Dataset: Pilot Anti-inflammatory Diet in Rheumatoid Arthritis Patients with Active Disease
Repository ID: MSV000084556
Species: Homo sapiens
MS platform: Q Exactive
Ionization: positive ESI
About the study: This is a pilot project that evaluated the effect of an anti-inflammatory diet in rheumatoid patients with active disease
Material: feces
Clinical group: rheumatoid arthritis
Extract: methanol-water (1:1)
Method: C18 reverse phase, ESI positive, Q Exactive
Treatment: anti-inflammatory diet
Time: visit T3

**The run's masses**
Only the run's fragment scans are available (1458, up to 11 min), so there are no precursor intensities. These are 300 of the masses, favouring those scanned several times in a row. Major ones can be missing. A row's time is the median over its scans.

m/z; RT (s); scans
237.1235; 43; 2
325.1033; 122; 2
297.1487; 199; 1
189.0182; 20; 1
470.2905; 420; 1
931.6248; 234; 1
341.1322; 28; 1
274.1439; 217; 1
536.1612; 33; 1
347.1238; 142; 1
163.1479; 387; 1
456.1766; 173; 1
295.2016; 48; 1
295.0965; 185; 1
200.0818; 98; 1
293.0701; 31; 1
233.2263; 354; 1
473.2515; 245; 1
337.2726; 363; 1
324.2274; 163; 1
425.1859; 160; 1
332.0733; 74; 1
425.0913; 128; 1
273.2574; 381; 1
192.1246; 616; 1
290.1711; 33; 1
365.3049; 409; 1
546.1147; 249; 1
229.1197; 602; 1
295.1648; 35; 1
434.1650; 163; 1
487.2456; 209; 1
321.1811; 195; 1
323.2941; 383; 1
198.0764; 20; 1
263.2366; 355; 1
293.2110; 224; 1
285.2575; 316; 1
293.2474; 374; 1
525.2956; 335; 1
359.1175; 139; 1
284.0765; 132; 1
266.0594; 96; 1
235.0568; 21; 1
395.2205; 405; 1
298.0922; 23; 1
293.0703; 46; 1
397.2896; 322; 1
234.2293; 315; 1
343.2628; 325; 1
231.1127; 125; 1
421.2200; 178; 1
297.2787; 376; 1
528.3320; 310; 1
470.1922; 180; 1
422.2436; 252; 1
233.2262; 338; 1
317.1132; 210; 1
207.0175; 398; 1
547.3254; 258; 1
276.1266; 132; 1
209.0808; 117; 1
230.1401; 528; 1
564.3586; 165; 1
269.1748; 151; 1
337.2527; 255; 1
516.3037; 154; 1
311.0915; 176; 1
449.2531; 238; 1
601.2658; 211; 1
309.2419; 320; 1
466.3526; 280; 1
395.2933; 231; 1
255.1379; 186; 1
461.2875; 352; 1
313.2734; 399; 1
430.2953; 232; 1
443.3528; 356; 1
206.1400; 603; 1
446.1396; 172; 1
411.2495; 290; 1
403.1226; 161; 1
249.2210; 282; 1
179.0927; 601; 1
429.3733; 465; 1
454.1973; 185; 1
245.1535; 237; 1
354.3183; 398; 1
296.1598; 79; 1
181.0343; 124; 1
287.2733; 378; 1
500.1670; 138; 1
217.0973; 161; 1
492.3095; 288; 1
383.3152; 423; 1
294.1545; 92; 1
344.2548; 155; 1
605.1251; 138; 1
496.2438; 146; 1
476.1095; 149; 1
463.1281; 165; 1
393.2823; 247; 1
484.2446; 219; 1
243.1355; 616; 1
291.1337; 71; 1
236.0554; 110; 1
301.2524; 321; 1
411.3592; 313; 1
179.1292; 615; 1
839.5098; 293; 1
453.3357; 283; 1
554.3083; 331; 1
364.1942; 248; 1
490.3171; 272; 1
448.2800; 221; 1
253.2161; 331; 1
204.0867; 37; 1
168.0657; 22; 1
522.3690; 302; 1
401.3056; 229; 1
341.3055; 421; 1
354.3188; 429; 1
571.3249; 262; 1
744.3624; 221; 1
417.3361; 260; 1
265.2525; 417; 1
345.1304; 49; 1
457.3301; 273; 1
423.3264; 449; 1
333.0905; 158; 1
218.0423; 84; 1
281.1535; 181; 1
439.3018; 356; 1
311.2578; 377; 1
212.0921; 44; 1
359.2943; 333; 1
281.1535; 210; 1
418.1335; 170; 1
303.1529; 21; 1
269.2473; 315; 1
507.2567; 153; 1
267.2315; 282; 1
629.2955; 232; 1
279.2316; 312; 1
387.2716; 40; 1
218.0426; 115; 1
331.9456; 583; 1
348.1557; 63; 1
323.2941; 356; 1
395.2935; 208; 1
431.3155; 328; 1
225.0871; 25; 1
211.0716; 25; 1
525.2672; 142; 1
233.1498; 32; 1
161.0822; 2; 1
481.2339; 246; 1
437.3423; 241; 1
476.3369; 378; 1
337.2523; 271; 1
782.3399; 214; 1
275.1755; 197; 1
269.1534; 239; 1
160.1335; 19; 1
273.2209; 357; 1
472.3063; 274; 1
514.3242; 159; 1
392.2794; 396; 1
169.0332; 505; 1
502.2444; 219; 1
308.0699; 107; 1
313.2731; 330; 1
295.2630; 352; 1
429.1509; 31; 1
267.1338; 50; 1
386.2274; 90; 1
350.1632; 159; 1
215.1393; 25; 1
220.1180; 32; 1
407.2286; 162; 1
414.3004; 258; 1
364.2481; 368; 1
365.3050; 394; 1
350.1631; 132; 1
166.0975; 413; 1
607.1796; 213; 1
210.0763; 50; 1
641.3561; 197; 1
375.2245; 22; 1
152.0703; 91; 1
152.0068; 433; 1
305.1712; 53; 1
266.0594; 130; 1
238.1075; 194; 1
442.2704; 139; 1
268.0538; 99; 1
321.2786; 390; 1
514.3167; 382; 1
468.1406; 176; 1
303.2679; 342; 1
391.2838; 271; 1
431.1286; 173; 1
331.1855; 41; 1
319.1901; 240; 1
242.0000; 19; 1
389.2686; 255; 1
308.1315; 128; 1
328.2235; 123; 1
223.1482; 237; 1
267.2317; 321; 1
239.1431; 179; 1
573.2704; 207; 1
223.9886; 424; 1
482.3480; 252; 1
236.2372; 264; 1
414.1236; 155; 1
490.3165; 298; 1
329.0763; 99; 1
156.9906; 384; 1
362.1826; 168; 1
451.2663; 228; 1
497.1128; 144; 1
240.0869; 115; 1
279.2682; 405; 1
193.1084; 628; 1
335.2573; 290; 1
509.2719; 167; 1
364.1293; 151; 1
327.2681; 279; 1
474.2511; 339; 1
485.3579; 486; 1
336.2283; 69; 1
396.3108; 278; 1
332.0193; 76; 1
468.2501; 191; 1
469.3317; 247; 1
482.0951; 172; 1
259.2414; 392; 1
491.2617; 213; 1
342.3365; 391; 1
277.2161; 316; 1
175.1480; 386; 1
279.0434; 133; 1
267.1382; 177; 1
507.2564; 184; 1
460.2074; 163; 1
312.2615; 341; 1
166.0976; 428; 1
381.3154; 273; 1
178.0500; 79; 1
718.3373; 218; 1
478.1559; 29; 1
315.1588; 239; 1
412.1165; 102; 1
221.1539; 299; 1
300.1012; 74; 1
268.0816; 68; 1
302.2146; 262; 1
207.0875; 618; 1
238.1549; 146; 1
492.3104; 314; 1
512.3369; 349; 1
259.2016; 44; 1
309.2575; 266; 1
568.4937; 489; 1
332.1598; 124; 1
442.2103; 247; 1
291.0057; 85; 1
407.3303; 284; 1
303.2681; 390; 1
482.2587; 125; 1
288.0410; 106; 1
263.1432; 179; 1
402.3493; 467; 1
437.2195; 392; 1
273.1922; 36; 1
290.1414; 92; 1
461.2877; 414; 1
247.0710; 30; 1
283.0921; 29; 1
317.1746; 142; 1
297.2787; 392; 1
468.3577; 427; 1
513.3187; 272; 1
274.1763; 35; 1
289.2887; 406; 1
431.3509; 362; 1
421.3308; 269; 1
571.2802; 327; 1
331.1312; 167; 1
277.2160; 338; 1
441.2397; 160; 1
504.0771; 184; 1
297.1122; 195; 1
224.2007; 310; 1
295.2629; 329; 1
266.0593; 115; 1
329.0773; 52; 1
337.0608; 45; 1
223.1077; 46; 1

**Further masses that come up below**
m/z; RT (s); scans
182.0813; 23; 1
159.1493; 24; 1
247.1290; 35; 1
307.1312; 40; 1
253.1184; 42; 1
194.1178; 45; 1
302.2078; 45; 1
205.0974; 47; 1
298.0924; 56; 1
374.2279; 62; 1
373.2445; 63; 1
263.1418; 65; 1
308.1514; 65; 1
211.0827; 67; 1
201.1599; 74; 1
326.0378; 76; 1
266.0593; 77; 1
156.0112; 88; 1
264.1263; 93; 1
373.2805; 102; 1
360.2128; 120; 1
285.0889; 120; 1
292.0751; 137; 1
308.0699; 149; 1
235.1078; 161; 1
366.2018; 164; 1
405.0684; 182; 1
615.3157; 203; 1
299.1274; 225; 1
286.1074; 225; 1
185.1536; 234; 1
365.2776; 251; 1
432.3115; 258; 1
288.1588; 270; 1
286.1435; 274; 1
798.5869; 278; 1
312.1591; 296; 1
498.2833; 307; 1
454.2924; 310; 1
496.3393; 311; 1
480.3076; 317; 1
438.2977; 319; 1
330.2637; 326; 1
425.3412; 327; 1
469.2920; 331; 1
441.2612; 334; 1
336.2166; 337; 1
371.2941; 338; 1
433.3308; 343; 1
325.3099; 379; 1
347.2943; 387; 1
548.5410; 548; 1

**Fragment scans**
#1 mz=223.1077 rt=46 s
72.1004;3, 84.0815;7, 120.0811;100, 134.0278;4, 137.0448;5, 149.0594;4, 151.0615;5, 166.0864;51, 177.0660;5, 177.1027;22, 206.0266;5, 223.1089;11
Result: Peaks explained: 177.1027 C10H13N2O+, 166.0864 C9H12NO2+, 120.0811 C8H10N+, 84.0815 C5H10N+. [M+H]+ of C11H14N2O3: Glycyl-phenylalanine, NCC(=O)NC(Cc1ccccc1)C(=O)O, or an isomer much like it. Estimated probability 0.92. Likely class: Carboxylic acids and derivatives.

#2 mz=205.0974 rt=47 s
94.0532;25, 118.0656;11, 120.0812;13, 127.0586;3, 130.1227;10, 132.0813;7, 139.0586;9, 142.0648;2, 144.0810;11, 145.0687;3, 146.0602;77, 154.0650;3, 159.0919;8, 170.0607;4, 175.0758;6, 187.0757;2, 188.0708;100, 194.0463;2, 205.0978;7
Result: The precursor loses H3N (ammonia) to 188.0708, CH2O2 (formic acid (or H2O + CO)) to 159.0919. Diagnostic: 159.0919 tryptophan immonium. C11H12N2O2, [M+H]+: Tryptophan or an isomer (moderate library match). NC(Cc1c[nH]c2ccccc12)C(=O)O The isomer O=C(O)CNCc1c[nH]c2ccccc12 fits about as well. Class: Indoles and derivatives.

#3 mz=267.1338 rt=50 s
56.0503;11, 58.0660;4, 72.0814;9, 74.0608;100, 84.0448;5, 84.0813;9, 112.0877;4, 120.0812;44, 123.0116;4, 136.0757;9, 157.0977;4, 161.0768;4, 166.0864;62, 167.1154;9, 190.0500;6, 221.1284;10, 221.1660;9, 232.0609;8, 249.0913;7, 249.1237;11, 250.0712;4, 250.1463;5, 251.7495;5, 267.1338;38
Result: Fragment formulas: 166.0864 C9H12NO2+, 120.0812 C8H10N+, 74.0608 C3H8NO+. Level 3: C13H18N2O4 | [M+H]+ | H-Thr-Phe-OH or isomer | CC(O)C(N)C(=O)NC(Cc1ccccc1)C(=O)O. Class: Organic acids and derivatives > Carboxylic acids and derivatives.

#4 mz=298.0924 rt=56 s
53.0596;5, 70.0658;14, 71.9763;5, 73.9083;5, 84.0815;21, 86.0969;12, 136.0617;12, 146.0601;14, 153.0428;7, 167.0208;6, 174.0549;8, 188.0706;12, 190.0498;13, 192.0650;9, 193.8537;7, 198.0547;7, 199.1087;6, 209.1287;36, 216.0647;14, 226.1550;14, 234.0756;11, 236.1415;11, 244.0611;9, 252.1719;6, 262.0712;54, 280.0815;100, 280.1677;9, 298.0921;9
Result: Losses from the precursor: H2O to 280.0815, 2 H2O to 262.0712. Assigned product ions: 280.0815 C13H14NO6+, 262.0712 C13H12NO5+, 146.0601 C9H8NO+, 84.0815 C5H10N+. Tentatively O=C(O)CCCC(Nc1c(O)cccc1C(=O)O)C(=O)O (C13H15NO7, [M+H]+). Estimated probability 0.69.
Chance of each structure for C13H15NO7 [M+H]+:
O=C(O)CCCC(Nc1c(O)cccc1C(=O)O)C(=O)O: 69%
O=C(O)CCCC(Nc1cc(C(=O)O)ccc1O)C(=O)O: 6%
something else: 25%

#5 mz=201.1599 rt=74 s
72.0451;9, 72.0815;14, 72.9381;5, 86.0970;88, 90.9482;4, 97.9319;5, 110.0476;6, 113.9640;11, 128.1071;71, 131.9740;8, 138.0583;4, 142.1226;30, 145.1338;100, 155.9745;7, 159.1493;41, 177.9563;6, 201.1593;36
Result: C10H20N2O2, [M+H]+, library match (level 2). SMILES CCC(=O)NCCCCCNC(C)=O Regioisomers cannot be ruled out by MS2.

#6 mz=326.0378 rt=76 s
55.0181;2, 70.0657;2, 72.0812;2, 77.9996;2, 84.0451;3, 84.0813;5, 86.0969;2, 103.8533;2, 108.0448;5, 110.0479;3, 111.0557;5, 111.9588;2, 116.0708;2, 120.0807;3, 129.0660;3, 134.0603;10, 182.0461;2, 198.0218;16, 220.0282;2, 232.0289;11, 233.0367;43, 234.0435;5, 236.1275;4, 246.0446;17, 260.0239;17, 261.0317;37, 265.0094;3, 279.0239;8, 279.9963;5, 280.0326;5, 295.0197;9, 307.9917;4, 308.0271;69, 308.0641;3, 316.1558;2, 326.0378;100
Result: Losses from the precursor: H2O to 308.0271. Assigned product ions: 308.0271 C11H10N5O2S2+, 260.0239 C10H6N5O2S+, 246.0446 C10H8N5OS+, 198.0218 C8H8NO3S+. Likely Urothion, CSc1c(C(O)CO)sc2nc3nc(N)[nH]c(=O)c3nc12 (C11H11N5O3S2, [M+H]+). Estimated probability 0.75. Likely class: Pteridines and derivatives.
Chance of each structure for C11H11N5O3S2 [M+H]+:
Urothion, CSc1c(C(O)CO)sc2nc3nc(N)[nH]c(=O)c3nc12: 75%
something else: 25%

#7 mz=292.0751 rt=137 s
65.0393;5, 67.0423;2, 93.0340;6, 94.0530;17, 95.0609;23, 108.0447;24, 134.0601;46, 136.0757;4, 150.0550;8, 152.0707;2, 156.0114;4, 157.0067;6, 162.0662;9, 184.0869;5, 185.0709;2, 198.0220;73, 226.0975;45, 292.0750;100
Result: Fragments: 226.0975 C13H12N3O+, 198.0220 C8H8NO3S+, 134.0601 C8H8NO+, 108.0447 C6H6NO+. Likely CC(=O)Nc1ccc(S(=O)(=O)Nc2ccccn2)cc1 (C13H13N3O3S, [M+H]+). Estimated probability 0.82. Likely class: Benzene and substituted derivatives.
Chance of each structure for C13H13N3O3S [M+H]+:
CC(=O)Nc1ccc(S(=O)(=O)Nc2ccccn2)cc1: 82%
something else: 18%

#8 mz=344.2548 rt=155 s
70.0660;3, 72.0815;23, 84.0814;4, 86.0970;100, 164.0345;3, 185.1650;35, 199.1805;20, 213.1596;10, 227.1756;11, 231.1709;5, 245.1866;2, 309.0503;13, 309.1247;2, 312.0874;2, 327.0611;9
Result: Fragments: 199.1805 C11H23N2O+, 185.1650 C10H21N2O+, 86.0970 C5H12N+, 72.0815 C4H10N+. [M+H]+ of C17H33N3O4; a weak lead is Val-Leu-Ile, CCC(C)C(NC(=O)C(CC(C)C)NC(=O)C(N)C(C)C)C(=O)O or something close to it. Estimated probability 0.50. Likely class: Polypeptides.

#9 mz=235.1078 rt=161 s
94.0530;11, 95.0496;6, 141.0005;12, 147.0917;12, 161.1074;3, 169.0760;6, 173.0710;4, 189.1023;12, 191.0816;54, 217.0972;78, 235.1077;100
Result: Losses from the precursor: H2O to 217.0972, CH2O2 to 189.1023. Assigned product ions: 217.0972 C12H13N2O2+, 191.0816 C10H11N2O2+, 189.1023 C11H13N2O+. Tentatively 4-(2-hydroxyethyl)-6,7-dimethyl-1H-quinoxaline-2,3-dione, Cc1cc2[nH]c(=O)c(=O)n(CCO)c2cc1C (C12H14N2O3, [M+H]+). Estimated probability 0.54.
Chance of each structure for C12H14N2O3 [M+H]+:
4-(2-hydroxyethyl)-6,7-dimethyl-1H-quinoxaline-2,3-dione, Cc1cc2[nH]c(=O)c(=O)n(CCO)c2cc1C: 54%
something else: 46%

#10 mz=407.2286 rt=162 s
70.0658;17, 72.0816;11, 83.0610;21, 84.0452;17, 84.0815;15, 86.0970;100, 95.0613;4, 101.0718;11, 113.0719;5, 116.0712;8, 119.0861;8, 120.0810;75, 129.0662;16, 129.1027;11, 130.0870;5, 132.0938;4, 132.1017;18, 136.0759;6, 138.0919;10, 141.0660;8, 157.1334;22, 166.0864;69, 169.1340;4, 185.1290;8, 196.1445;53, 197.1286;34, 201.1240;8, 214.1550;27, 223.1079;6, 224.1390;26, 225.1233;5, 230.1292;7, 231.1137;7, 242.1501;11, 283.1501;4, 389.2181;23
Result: Losses from the precursor: H2O to 389.2181. Assigned product ions: 120.0810 C8H10N+, 86.0970 C5H12N+. [M+H]+ of C20H30N4O5; a weak lead is Gln-Leu-Phe, CC(C)CC(NC(=O)C(N)CCC(N)=O)C(=O)NC(Cc1ccccc1)C(=O)O or something close to it. Estimated probability 0.52. Likely class: Polypeptides.
Chance of each structure for C20H30N4O5 [M+H]+:
Gln-Leu-Phe, CC(C)CC(NC(=O)C(N)CCC(N)=O)C(=O)NC(Cc1ccccc1)C(=O)O: 43%
Gln-Ile-Phe, CCC(C)C(NC(=O)C(N)CCC(N)=O)C(=O)NC(Cc1ccccc1)C(=O)O: 12%
something else: 45%

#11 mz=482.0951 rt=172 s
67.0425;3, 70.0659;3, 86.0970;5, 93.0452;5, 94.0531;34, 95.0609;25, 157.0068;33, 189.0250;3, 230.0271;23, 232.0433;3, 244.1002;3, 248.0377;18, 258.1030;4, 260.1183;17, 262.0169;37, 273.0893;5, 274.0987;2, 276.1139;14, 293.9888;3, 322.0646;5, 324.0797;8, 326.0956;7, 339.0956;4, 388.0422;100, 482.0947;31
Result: Assigned ions: 388.0422 C17H14N3O4S2+, 326.0956 C17H16N3O2S+, 262.0169 C12H8NO4S+, 248.0377 C12H10NO3S+, 157.0068 C5H5N2O2S+, 95.0609 C5H7N2+. [M+H]+ of C22H19N5O4S2; a weak lead is O=S(=O)(Nc1ccccn1)c1ccc(Nc2ccc(S(=O)(=O)Nc3ccccn3)cc2)cc1 or something close to it. Estimated probability 0.52. Likely class: Benzene and substituted derivatives.
Chance of each structure for C22H19N5O4S2 [M+H]+:
O=S(=O)(Nc1ccccn1)c1ccc(Nc2ccc(S(=O)(=O)Nc3ccccn3)cc2)cc1: 40%
something else: 60%

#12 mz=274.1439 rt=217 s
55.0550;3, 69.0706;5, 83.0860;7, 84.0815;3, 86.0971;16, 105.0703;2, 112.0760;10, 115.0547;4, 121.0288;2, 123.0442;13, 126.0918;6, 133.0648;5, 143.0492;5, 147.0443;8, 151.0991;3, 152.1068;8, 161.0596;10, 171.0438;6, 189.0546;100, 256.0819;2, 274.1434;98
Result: Fragment formulas: 189.0546 C11H9O3+, 161.0596 C10H9O2+, 123.0442 C7H7O2+, 86.0971 C5H12N+. Tentatively O=C(C=CC=Cc1ccc(O)c(O)c1)N1CCCCC1 (C16H19NO3, [M+H]+). Estimated probability 0.65.
Chance of each structure for C16H19NO3 [M+H]+:
O=C(C=CC=Cc1ccc(O)c(O)c1)N1CCCCC1: 65%
something else: 35%

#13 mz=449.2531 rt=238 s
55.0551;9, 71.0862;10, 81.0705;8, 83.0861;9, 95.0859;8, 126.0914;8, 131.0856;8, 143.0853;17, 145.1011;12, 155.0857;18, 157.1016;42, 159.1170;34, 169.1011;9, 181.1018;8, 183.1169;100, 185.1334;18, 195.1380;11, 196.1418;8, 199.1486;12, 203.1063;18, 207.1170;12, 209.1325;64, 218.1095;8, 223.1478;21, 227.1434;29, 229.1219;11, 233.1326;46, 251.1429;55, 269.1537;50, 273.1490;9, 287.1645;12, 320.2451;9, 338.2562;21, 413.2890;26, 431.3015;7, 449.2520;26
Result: Fragments: 269.1537 C18H21O2+, 233.1326 C18H17+, 209.1325 C16H17+, 183.1169 C14H15+. [M+H]+ of C25H36O7; a weak lead is CCC(C)(C)C(=O)OC1CC(C(=O)O)C=C2C=CC(C)C(CCC3CC(O)CC(=O)O3)C21 or something close to it. Estimated probability 0.51.
Chance of each structure for C25H36O7 [M+H]+:
CCC(C)(C)C(=O)OC1CC(C(=O)O)C=C2C=CC(C)C(CCC3CC(O)CC(=O)O3)C21: 26%
CCC(C)(C)C(=O)OC1(C(=O)O)CC=CC2=CCC(C)C(CCC3CC(O)CC(=O)O3)C21: 5%
something else: 69%

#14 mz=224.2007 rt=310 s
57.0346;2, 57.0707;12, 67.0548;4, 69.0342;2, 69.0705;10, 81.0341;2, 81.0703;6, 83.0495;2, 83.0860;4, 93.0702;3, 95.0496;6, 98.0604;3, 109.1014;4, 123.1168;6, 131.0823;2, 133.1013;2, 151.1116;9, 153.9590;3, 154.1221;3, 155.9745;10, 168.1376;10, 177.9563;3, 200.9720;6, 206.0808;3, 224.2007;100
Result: Losses from the precursor: C4H8 to 168.1376. Fragment formulas: 168.1376 C10H18NO+, 151.1116 C10H15O+, 69.0705 C5H9+, 57.0707 C4H9+. Probably FA 10:2 amide of isobutylamine, C14H25NO, as [M+H]+. Estimated probability 0.75.

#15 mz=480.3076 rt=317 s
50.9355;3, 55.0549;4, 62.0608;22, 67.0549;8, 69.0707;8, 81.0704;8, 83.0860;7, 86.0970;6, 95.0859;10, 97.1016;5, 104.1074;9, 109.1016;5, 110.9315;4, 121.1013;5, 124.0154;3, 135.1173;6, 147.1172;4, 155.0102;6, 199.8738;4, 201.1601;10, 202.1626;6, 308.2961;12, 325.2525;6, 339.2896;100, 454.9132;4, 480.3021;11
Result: Fragments: 339.2896 C21H39O3+, 308.2961 C20H38NO+, 95.0859 C7H11+, 69.0707 C5H9+, 67.0549 C5H7+, 62.0608 C2H8NO+. Fragments are those of a lysophosphatidylethanolamine. Mass fits LPE 18:1, C23H46NO7P, as [M+H]+.

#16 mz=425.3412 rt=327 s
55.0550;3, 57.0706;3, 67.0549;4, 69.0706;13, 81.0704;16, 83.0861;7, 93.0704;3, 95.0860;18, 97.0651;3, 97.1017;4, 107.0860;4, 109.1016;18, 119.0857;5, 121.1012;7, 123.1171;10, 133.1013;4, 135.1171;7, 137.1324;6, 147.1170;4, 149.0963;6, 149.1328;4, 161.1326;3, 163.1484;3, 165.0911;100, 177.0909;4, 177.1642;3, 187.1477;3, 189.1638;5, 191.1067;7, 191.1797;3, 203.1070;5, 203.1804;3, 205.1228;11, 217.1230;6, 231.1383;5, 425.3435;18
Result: Fragment formulas: 165.0911 C10H13O2+, 109.1016 C8H13+, 95.0860 C7H11+, 81.0704 C6H9+. Tentatively alpha-Tocotrienol, CC(C)=CCCC(C)=CCCC(C)=CCCC1(C)CCc2c(C)c(O)c(C)c(C)c2O1 (C29H44O2, [M+H]+). Estimated probability 0.66. Likely class: Prenol lipids.
Chance of each structure for C29H44O2 [M+H]+:
alpha-Tocotrienol, CC(C)=CCCC(C)=CCCC(C)=CCCC1(C)CCc2c(C)c(O)c(C)c(C)c2O1: 66%
C=CC(=C(C)CCC=C(C)CCCC(C)C)C1(C)CCc2c(C)c(O)c(C)c(C)c2O1: 3%
something else: 31%

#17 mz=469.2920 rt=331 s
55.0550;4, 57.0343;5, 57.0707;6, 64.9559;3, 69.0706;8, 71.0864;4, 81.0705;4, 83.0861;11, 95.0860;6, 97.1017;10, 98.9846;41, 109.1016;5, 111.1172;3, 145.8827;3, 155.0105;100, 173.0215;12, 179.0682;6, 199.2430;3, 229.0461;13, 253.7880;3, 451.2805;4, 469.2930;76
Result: Lipid LPG O-16:1 (C22H45O8P, [M+H]+); chains and positions are not fixed. Estimated probability 0.92.

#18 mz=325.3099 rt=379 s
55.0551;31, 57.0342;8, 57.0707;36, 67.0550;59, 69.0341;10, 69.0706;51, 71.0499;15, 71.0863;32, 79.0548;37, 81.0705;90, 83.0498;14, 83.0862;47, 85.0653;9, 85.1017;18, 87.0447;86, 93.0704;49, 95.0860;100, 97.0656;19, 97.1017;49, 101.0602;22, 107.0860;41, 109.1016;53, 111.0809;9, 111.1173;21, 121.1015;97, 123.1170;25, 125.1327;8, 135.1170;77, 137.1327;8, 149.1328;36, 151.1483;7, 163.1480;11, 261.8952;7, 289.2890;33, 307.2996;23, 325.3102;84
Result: Losses from the precursor: H2O to 307.2996, 2 H2O to 289.2890. Tentatively the lipid FA 21:1 (C21H40O2, [M+H]+). Estimated probability 0.68.

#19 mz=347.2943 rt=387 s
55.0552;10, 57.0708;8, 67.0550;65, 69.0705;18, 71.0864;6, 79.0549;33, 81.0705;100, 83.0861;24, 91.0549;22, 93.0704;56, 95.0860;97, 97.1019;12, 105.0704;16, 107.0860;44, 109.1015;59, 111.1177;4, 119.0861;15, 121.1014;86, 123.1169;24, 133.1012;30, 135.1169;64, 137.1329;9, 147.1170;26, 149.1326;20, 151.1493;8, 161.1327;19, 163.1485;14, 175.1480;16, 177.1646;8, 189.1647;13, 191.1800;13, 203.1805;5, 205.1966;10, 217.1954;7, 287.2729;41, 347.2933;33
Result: Losses from the precursor: C2H4O2 to 287.2729. Fragment formulas: 121.1014 C9H13+, 95.0860 C7H11+, 81.0705 C6H9+, 67.0550 C5H7+. Probably FA 23:4, C23H38O2, as [M+H]+. Estimated probability 0.70.

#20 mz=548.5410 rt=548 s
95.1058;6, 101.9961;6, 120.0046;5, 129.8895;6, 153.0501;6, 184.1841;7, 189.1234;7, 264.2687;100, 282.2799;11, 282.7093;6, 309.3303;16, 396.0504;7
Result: Assigned product ions: 282.2799 C18H36NO+, 264.2687 C18H34N+. Lipid: Cer 18:1;O2/18:0 (C36H71NO3, [M+H-H2O]+).

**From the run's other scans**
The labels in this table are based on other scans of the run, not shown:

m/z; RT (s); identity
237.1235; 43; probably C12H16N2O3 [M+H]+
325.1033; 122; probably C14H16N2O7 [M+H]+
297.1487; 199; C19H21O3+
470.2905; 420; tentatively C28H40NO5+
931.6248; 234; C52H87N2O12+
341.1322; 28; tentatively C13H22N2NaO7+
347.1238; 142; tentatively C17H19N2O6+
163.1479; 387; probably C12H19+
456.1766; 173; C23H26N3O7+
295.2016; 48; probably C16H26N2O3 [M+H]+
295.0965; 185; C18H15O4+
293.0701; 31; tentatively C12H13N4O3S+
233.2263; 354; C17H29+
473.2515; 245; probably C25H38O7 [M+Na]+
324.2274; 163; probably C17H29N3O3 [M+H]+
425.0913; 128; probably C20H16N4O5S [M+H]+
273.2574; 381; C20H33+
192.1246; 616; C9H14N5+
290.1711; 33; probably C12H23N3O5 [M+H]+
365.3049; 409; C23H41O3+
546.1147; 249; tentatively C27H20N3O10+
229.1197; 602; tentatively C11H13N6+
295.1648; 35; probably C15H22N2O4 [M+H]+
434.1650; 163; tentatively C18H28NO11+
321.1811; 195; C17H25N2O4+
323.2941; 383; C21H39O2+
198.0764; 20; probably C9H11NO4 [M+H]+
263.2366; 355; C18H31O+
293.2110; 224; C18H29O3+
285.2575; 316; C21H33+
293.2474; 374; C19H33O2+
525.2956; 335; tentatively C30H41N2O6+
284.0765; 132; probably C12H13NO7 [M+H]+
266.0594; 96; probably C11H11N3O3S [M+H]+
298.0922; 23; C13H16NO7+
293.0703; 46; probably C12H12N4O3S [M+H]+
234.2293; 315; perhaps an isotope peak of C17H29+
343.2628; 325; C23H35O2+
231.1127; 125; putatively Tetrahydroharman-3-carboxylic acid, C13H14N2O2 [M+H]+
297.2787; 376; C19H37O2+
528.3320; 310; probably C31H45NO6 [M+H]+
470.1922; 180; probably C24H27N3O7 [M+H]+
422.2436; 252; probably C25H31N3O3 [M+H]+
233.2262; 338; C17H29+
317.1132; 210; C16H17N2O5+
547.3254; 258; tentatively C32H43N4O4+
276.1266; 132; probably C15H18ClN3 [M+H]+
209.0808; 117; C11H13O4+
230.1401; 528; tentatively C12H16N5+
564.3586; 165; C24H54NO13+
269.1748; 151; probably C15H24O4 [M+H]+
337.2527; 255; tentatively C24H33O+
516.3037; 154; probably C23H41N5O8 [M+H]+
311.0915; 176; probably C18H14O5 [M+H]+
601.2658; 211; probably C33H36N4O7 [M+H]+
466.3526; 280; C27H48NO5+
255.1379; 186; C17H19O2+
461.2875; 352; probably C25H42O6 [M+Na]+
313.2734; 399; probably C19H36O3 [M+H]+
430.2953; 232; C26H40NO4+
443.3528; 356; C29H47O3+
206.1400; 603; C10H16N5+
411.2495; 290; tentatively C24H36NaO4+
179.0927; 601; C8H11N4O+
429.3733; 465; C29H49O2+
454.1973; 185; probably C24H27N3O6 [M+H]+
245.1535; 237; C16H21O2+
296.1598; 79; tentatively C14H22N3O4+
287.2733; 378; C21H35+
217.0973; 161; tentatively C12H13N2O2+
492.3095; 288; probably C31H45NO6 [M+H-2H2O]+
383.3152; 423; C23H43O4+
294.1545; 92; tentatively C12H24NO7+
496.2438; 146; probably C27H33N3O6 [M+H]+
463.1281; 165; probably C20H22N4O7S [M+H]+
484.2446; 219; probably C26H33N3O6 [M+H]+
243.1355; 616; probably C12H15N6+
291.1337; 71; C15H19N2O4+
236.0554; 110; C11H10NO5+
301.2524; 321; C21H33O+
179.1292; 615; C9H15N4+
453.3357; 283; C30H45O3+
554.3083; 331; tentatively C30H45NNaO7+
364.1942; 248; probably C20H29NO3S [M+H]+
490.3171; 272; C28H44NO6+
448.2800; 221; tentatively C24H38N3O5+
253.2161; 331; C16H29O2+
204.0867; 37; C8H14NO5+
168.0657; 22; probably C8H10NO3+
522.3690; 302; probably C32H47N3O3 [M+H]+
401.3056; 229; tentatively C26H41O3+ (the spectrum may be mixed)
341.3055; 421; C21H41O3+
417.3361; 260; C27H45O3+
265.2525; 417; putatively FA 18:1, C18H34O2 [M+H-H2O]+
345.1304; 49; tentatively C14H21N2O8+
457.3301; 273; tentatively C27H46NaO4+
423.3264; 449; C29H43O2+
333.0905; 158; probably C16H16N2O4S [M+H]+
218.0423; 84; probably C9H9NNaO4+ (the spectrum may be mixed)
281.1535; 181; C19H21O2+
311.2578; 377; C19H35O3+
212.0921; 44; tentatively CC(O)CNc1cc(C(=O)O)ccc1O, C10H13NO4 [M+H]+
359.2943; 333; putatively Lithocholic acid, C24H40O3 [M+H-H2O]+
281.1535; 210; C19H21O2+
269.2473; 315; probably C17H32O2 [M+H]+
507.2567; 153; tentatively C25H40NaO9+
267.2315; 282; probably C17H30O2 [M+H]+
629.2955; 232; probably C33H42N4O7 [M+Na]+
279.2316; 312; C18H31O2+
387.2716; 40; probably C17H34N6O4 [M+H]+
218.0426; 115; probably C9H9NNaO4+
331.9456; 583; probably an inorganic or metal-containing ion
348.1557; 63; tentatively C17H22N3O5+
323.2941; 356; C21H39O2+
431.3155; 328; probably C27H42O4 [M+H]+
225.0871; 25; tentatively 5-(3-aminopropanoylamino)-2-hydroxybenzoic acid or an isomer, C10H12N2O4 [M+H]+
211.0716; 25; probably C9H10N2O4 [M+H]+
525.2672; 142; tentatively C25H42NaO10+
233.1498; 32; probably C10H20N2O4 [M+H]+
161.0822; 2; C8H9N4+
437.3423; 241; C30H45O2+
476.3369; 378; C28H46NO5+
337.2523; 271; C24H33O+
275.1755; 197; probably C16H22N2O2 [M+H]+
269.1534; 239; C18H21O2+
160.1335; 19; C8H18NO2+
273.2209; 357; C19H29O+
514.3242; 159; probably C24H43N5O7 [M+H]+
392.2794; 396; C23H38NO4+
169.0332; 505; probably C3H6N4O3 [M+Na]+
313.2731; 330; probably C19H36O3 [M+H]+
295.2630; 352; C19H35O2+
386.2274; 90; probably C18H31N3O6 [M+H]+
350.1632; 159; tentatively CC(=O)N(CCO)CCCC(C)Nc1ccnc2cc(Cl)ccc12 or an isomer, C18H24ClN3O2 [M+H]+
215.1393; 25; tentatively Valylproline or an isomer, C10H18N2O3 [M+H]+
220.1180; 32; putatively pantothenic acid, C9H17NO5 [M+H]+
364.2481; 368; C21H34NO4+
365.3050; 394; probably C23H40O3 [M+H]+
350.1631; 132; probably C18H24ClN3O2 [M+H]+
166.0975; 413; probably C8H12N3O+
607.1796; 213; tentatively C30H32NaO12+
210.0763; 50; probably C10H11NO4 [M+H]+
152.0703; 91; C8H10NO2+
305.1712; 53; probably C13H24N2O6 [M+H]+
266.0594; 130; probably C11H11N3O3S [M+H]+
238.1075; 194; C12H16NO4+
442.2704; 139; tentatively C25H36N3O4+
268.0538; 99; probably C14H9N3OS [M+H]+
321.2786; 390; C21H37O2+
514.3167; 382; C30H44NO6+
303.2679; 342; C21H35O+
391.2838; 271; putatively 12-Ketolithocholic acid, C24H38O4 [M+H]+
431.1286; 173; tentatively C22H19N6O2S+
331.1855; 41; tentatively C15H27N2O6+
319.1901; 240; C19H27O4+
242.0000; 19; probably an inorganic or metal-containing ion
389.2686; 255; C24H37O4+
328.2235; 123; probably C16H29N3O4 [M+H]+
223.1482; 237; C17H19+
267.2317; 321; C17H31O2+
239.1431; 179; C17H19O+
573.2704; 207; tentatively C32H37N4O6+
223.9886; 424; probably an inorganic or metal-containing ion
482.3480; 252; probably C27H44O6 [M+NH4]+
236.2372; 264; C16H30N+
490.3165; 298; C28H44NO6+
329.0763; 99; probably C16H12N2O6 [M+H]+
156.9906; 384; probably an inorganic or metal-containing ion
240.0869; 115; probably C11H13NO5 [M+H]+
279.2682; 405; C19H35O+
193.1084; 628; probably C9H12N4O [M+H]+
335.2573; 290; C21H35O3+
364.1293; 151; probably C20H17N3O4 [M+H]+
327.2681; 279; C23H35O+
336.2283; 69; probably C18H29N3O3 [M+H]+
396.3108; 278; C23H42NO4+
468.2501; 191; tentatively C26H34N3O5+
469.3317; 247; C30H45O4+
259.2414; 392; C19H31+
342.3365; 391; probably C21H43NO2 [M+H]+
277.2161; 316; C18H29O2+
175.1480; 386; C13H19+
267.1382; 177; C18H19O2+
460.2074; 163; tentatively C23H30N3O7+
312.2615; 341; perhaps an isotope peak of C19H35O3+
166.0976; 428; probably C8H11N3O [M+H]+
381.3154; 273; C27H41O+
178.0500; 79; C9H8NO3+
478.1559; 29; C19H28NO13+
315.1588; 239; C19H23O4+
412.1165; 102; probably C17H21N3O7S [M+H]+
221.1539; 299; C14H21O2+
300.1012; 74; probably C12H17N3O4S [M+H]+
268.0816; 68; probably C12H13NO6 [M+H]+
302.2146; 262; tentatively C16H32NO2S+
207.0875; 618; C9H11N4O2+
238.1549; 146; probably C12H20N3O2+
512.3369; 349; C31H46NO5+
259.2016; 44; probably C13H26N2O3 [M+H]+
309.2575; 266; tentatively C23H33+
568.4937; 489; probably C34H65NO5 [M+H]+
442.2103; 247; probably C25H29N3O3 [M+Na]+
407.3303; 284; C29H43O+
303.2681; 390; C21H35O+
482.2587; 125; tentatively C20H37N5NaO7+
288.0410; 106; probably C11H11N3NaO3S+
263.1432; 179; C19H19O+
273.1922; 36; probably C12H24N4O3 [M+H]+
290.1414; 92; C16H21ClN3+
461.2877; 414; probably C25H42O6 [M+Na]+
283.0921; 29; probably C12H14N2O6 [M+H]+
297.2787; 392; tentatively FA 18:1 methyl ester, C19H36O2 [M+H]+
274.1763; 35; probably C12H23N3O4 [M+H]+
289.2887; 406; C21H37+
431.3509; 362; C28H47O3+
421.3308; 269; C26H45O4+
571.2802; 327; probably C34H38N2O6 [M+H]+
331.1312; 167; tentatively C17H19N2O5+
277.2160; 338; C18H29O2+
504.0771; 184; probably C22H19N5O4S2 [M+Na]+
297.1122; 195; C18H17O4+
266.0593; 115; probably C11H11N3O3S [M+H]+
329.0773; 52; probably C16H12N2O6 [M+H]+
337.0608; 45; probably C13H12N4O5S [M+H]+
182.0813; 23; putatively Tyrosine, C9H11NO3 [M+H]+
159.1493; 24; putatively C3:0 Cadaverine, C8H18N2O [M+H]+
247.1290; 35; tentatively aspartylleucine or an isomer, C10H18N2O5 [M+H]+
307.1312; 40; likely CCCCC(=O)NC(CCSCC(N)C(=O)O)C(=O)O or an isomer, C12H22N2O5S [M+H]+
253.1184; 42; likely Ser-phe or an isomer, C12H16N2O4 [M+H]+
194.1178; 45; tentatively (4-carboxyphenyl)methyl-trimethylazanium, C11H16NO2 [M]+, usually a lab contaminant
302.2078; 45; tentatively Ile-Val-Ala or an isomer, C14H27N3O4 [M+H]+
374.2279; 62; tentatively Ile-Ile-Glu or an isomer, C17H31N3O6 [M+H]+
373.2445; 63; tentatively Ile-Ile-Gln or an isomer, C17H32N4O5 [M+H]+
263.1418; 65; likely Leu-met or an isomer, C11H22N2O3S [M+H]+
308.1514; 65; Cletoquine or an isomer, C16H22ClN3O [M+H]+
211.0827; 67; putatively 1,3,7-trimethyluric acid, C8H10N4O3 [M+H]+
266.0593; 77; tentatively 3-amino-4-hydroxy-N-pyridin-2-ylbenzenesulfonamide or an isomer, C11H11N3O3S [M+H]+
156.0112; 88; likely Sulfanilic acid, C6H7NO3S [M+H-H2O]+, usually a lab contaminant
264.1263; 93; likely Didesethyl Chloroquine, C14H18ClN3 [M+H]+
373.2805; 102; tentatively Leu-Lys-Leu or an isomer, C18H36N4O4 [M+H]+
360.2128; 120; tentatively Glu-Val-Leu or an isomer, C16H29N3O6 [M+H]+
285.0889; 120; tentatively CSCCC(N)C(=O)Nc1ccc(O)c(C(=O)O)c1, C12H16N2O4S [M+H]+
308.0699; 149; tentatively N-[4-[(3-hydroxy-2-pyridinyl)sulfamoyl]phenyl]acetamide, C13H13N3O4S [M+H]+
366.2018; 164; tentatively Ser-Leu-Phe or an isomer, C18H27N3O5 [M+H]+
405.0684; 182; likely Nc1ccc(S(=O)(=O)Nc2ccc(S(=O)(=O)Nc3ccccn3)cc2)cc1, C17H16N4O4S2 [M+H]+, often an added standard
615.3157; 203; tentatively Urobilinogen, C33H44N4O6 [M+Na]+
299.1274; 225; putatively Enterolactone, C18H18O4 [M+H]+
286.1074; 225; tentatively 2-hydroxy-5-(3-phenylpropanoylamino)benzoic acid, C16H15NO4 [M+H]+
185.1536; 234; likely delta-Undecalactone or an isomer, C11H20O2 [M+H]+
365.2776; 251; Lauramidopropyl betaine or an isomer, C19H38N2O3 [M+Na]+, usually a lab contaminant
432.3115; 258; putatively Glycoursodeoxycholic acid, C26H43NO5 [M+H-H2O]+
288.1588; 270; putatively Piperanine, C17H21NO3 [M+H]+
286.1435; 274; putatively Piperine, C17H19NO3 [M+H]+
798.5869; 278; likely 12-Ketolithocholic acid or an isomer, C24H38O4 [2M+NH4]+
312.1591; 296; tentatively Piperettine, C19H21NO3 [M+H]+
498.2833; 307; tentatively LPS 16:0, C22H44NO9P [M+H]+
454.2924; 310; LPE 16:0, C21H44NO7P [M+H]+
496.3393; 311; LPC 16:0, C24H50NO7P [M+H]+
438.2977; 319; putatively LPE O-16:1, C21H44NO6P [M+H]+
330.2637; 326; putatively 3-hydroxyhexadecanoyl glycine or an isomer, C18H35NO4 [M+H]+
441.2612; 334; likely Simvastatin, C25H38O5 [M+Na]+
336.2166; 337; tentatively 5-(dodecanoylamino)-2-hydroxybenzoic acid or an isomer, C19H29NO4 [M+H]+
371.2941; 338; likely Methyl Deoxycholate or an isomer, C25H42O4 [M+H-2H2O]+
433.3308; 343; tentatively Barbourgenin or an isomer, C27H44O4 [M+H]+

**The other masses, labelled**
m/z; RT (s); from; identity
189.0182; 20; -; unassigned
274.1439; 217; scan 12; tentatively O=C(C=CC=Cc1ccc(O)c(O)c1)N1CCCCC1, C16H19NO3 [M+H]+
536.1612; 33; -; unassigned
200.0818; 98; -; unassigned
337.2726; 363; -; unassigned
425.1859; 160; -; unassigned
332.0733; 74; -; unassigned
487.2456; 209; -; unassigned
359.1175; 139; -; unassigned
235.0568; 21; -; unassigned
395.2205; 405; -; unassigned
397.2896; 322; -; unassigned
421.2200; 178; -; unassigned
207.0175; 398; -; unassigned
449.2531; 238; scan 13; tentatively CCC(C)(C)C(=O)OC1CC(C(=O)O)C=C2C=CC(C)C(CCC3CC(O)CC(=O)O3)C21 or an isomer, C25H36O7 [M+H]+
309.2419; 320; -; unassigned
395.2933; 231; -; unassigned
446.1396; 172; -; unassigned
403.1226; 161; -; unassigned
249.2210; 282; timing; probably [M+H-H2O]+ of the molecule that gives 267.2315 (C17H30O2)
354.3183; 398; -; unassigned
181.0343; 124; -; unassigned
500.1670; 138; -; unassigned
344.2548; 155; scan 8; tentatively Val-Leu-Ile or an isomer, C17H33N3O4 [M+H]+
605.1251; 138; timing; probably [2M+Na]+ of the molecule that gives 292.0751 (likely CC(=O)Nc1ccc(S(=O)(=O)Nc2ccccn2)cc1)
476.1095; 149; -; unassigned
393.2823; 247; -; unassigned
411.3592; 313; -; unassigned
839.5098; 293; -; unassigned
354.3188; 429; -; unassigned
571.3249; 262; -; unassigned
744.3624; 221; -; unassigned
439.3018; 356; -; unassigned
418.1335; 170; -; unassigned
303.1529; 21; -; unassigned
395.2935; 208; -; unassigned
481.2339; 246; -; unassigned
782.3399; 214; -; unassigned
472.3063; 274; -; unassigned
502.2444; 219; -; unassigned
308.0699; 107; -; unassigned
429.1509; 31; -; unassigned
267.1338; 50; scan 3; tentatively H-Thr-Phe-OH or an isomer, C13H18N2O4 [M+H]+
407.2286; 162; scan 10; tentatively Gln-Leu-Phe or an isomer, C20H30N4O5 [M+H]+
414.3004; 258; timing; probably [M+H-2H2O]+ of the molecule that gives 432.3115 (putatively Glycoursodeoxycholic acid)
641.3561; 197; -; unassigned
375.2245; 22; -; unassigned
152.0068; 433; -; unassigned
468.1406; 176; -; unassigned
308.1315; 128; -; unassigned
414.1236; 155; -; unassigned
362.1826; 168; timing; probably [M+K]+ of the molecule that gives 324.2274 (C17H29N3O3)
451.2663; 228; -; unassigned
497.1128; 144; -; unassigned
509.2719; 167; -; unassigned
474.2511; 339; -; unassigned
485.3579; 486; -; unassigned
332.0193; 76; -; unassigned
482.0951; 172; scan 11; tentatively O=S(=O)(Nc1ccccn1)c1ccc(Nc2ccc(S(=O)(=O)Nc3ccccn3)cc2)cc1 or an isomer, C22H19N5O4S2 [M+H]+, often an added standard
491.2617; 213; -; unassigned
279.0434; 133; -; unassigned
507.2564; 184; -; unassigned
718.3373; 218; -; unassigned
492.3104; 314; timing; probably [M+H-2H2O]+ of the molecule that gives 528.3320 (C31H45NO6)
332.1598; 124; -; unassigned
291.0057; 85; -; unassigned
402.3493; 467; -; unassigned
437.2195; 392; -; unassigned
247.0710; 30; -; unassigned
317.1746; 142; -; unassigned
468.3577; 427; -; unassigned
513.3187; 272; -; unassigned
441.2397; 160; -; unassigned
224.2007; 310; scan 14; likely FA 10:2 amide of isobutylamine, C14H25NO [M+H]+
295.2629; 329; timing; probably [M+H-H2O]+ of the molecule that gives 313.2731 (C19H36O3)
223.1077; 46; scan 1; Glycyl-phenylalanine or an isomer, C11H14N2O3 [M+H]+
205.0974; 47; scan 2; tentatively Tryptophan or an isomer, C11H12N2O2 [M+H]+
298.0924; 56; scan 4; tentatively O=C(O)CCCC(Nc1c(O)cccc1C(=O)O)C(=O)O, C13H15NO7 [M+H]+
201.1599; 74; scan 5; putatively CCC(=O)NCCCCCNC(C)=O, C10H20N2O2 [M+H]+
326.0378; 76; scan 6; likely Urothion, C11H11N5O3S2 [M+H]+
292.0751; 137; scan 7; likely CC(=O)Nc1ccc(S(=O)(=O)Nc2ccccn2)cc1, C13H13N3O3S [M+H]+
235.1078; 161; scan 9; tentatively 4-(2-hydroxyethyl)-6,7-dimethyl-1H-quinoxaline-2,3-dione, C12H14N2O3 [M+H]+
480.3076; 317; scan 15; LPE 18:1, C23H46NO7P [M+H]+
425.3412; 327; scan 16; tentatively alpha-Tocotrienol, C29H44O2 [M+H]+
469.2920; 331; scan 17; LPG O-16:1, C22H45O8P [M+H]+
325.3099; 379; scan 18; tentatively FA 21:1, C21H40O2 [M+H]+
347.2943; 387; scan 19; likely FA 23:4, C23H38O2 [M+H]+
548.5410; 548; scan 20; Cer 18:1;O2/18:0, C36H71NO3 [M+H-H2O]+

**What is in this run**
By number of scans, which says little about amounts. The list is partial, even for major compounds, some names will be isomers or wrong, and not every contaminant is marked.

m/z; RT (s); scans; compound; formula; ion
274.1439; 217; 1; tentatively O=C(C=CC=Cc1ccc(O)c(O)c1)N1CCCCC1; C16H19NO3; [M+H]+
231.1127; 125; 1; putatively Tetrahydroharman-3-carboxylic acid; C13H14N2O2; [M+H]+
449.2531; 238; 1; tentatively CCC(C)(C)C(=O)OC1CC(C(=O)O)C=C2C=CC(C)C(CCC3CC(O)CC(=O)O3)C21 or an isomer; C25H36O7; [M+H]+
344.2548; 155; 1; tentatively Val-Leu-Ile or an isomer; C17H33N3O4; [M+H]+
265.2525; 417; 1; putatively FA 18:1; C18H34O2; [M+H-H2O]+
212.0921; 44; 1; tentatively CC(O)CNc1cc(C(=O)O)ccc1O; C10H13NO4; [M+H]+
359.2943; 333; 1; putatively Lithocholic acid; C24H40O3; [M+H-H2O]+
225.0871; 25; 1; tentatively 5-(3-aminopropanoylamino)-2-hydroxybenzoic acid or an isomer; C10H12N2O4; [M+H]+
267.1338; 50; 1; tentatively H-Thr-Phe-OH or an isomer; C13H18N2O4; [M+H]+
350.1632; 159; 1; tentatively CC(=O)N(CCO)CCCC(C)Nc1ccnc2cc(Cl)ccc12 or an isomer; C18H24ClN3O2; [M+H]+
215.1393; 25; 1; tentatively Valylproline or an isomer; C10H18N2O3; [M+H]+
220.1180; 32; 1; putatively pantothenic acid; C9H17NO5; [M+H]+
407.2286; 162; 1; tentatively Gln-Leu-Phe or an isomer; C20H30N4O5; [M+H]+
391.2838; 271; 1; putatively 12-Ketolithocholic acid; C24H38O4; [M+H]+
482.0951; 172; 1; tentatively O=S(=O)(Nc1ccccn1)c1ccc(Nc2ccc(S(=O)(=O)Nc3ccccn3)cc2)cc1 or an isomer, often an added standard; C22H19N5O4S2; [M+H]+
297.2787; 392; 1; tentatively FA 18:1 methyl ester; C19H36O2; [M+H]+
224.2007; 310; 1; likely FA 10:2 amide of isobutylamine; C14H25NO; [M+H]+
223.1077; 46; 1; Glycyl-phenylalanine or an isomer; C11H14N2O3; [M+H]+
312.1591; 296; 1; tentatively Piperettine; C19H21NO3; [M+H]+
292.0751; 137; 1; likely CC(=O)Nc1ccc(S(=O)(=O)Nc2ccccn2)cc1; C13H13N3O3S; [M+H]+
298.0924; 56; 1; tentatively O=C(O)CCCC(Nc1c(O)cccc1C(=O)O)C(=O)O; C13H15NO7; [M+H]+
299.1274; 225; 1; putatively Enterolactone; C18H18O4; [M+H]+
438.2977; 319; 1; putatively LPE O-16:1; C21H44NO6P; [M+H]+
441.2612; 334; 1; likely Simvastatin; C25H38O5; [M+Na]+
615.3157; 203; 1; tentatively Urobilinogen; C33H44N4O6; [M+Na]+
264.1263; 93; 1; likely Didesethyl Chloroquine; C14H18ClN3; [M+H]+
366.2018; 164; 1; tentatively Ser-Leu-Phe or an isomer; C18H27N3O5; [M+H]+
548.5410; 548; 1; Cer 18:1;O2/18:0; C36H71NO3; [M+H-H2O]+
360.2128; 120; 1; tentatively Glu-Val-Leu or an isomer; C16H29N3O6; [M+H]+
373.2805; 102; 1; tentatively Leu-Lys-Leu or an isomer; C18H36N4O4; [M+H]+
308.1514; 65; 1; Cletoquine or an isomer; C16H22ClN3O; [M+H]+
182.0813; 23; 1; putatively Tyrosine; C9H11NO3; [M+H]+
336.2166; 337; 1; tentatively 5-(dodecanoylamino)-2-hydroxybenzoic acid or an isomer; C19H29NO4; [M+H]+
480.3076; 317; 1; LPE 18:1; C23H46NO7P; [M+H]+
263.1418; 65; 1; likely Leu-met or an isomer; C11H22N2O3S; [M+H]+
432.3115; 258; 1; putatively Glycoursodeoxycholic acid; C26H43NO5; [M+H-H2O]+
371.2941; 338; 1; likely Methyl Deoxycholate or an isomer; C25H42O4; [M+H-2H2O]+
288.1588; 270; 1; putatively Piperanine; C17H21NO3; [M+H]+
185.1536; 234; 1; likely delta-Undecalactone or an isomer; C11H20O2; [M+H]+
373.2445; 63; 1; tentatively Ile-Ile-Gln or an isomer; C17H32N4O5; [M+H]+
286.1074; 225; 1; tentatively 2-hydroxy-5-(3-phenylpropanoylamino)benzoic acid; C16H15NO4; [M+H]+
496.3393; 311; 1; LPC 16:0; C24H50NO7P; [M+H]+
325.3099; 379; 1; tentatively FA 21:1; C21H40O2; [M+H]+
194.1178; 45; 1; tentatively (4-carboxyphenyl)methyl-trimethylazanium, usually a lab contaminant; C11H16NO2; [M]+
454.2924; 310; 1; LPE 16:0; C21H44NO7P; [M+H]+
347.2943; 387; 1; likely FA 23:4; C23H38O2; [M+H]+
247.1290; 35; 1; tentatively aspartylleucine or an isomer; C10H18N2O5; [M+H]+
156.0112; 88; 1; likely Sulfanilic acid, usually a lab contaminant; C6H7NO3S; [M+H-H2O]+
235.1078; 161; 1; tentatively 4-(2-hydroxyethyl)-6,7-dimethyl-1H-quinoxaline-2,3-dione; C12H14N2O3; [M+H]+
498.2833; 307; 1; tentatively LPS 16:0; C22H44NO9P; [M+H]+
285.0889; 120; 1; tentatively CSCCC(N)C(=O)Nc1ccc(O)c(C(=O)O)c1; C12H16N2O4S; [M+H]+
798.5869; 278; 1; likely 12-Ketolithocholic acid or an isomer; C24H38O4; [2M+NH4]+
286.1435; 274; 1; putatively Piperine; C17H19NO3; [M+H]+
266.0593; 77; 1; tentatively 3-amino-4-hydroxy-N-pyridin-2-ylbenzenesulfonamide or an isomer; C11H11N3O3S; [M+H]+
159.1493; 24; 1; putatively C3:0 Cadaverine; C8H18N2O; [M+H]+
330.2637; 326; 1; putatively 3-hydroxyhexadecanoyl glycine or an isomer; C18H35NO4; [M+H]+
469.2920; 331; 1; LPG O-16:1; C22H45O8P; [M+H]+
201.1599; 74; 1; putatively CCC(=O)NCCCCCNC(C)=O; C10H20N2O2; [M+H]+
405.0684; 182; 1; likely Nc1ccc(S(=O)(=O)Nc2ccc(S(=O)(=O)Nc3ccccn3)cc2)cc1, often an added standard; C17H16N4O4S2; [M+H]+
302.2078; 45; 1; tentatively Ile-Val-Ala or an isomer; C14H27N3O4; [M+H]+
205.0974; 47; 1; tentatively Tryptophan or an isomer; C11H12N2O2; [M+H]+
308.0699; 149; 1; tentatively N-[4-[(3-hydroxy-2-pyridinyl)sulfamoyl]phenyl]acetamide; C13H13N3O4S; [M+H]+
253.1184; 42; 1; likely Ser-phe or an isomer; C12H16N2O4; [M+H]+
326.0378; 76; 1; likely Urothion; C11H11N5O3S2; [M+H]+
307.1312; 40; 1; likely CCCCC(=O)NC(CCSCC(N)C(=O)O)C(=O)O or an isomer; C12H22N2O5S; [M+H]+
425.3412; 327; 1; tentatively alpha-Tocotrienol; C29H44O2; [M+H]+
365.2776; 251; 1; Lauramidopropyl betaine or an isomer, usually a lab contaminant; C19H38N2O3; [M+Na]+
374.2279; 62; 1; tentatively Ile-Ile-Glu or an isomer; C17H31N3O6; [M+H]+
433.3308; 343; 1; tentatively Barbourgenin or an isomer; C27H44O4; [M+H]+
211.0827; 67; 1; putatively 1,3,7-trimethyluric acid; C8H10N4O3; [M+H]+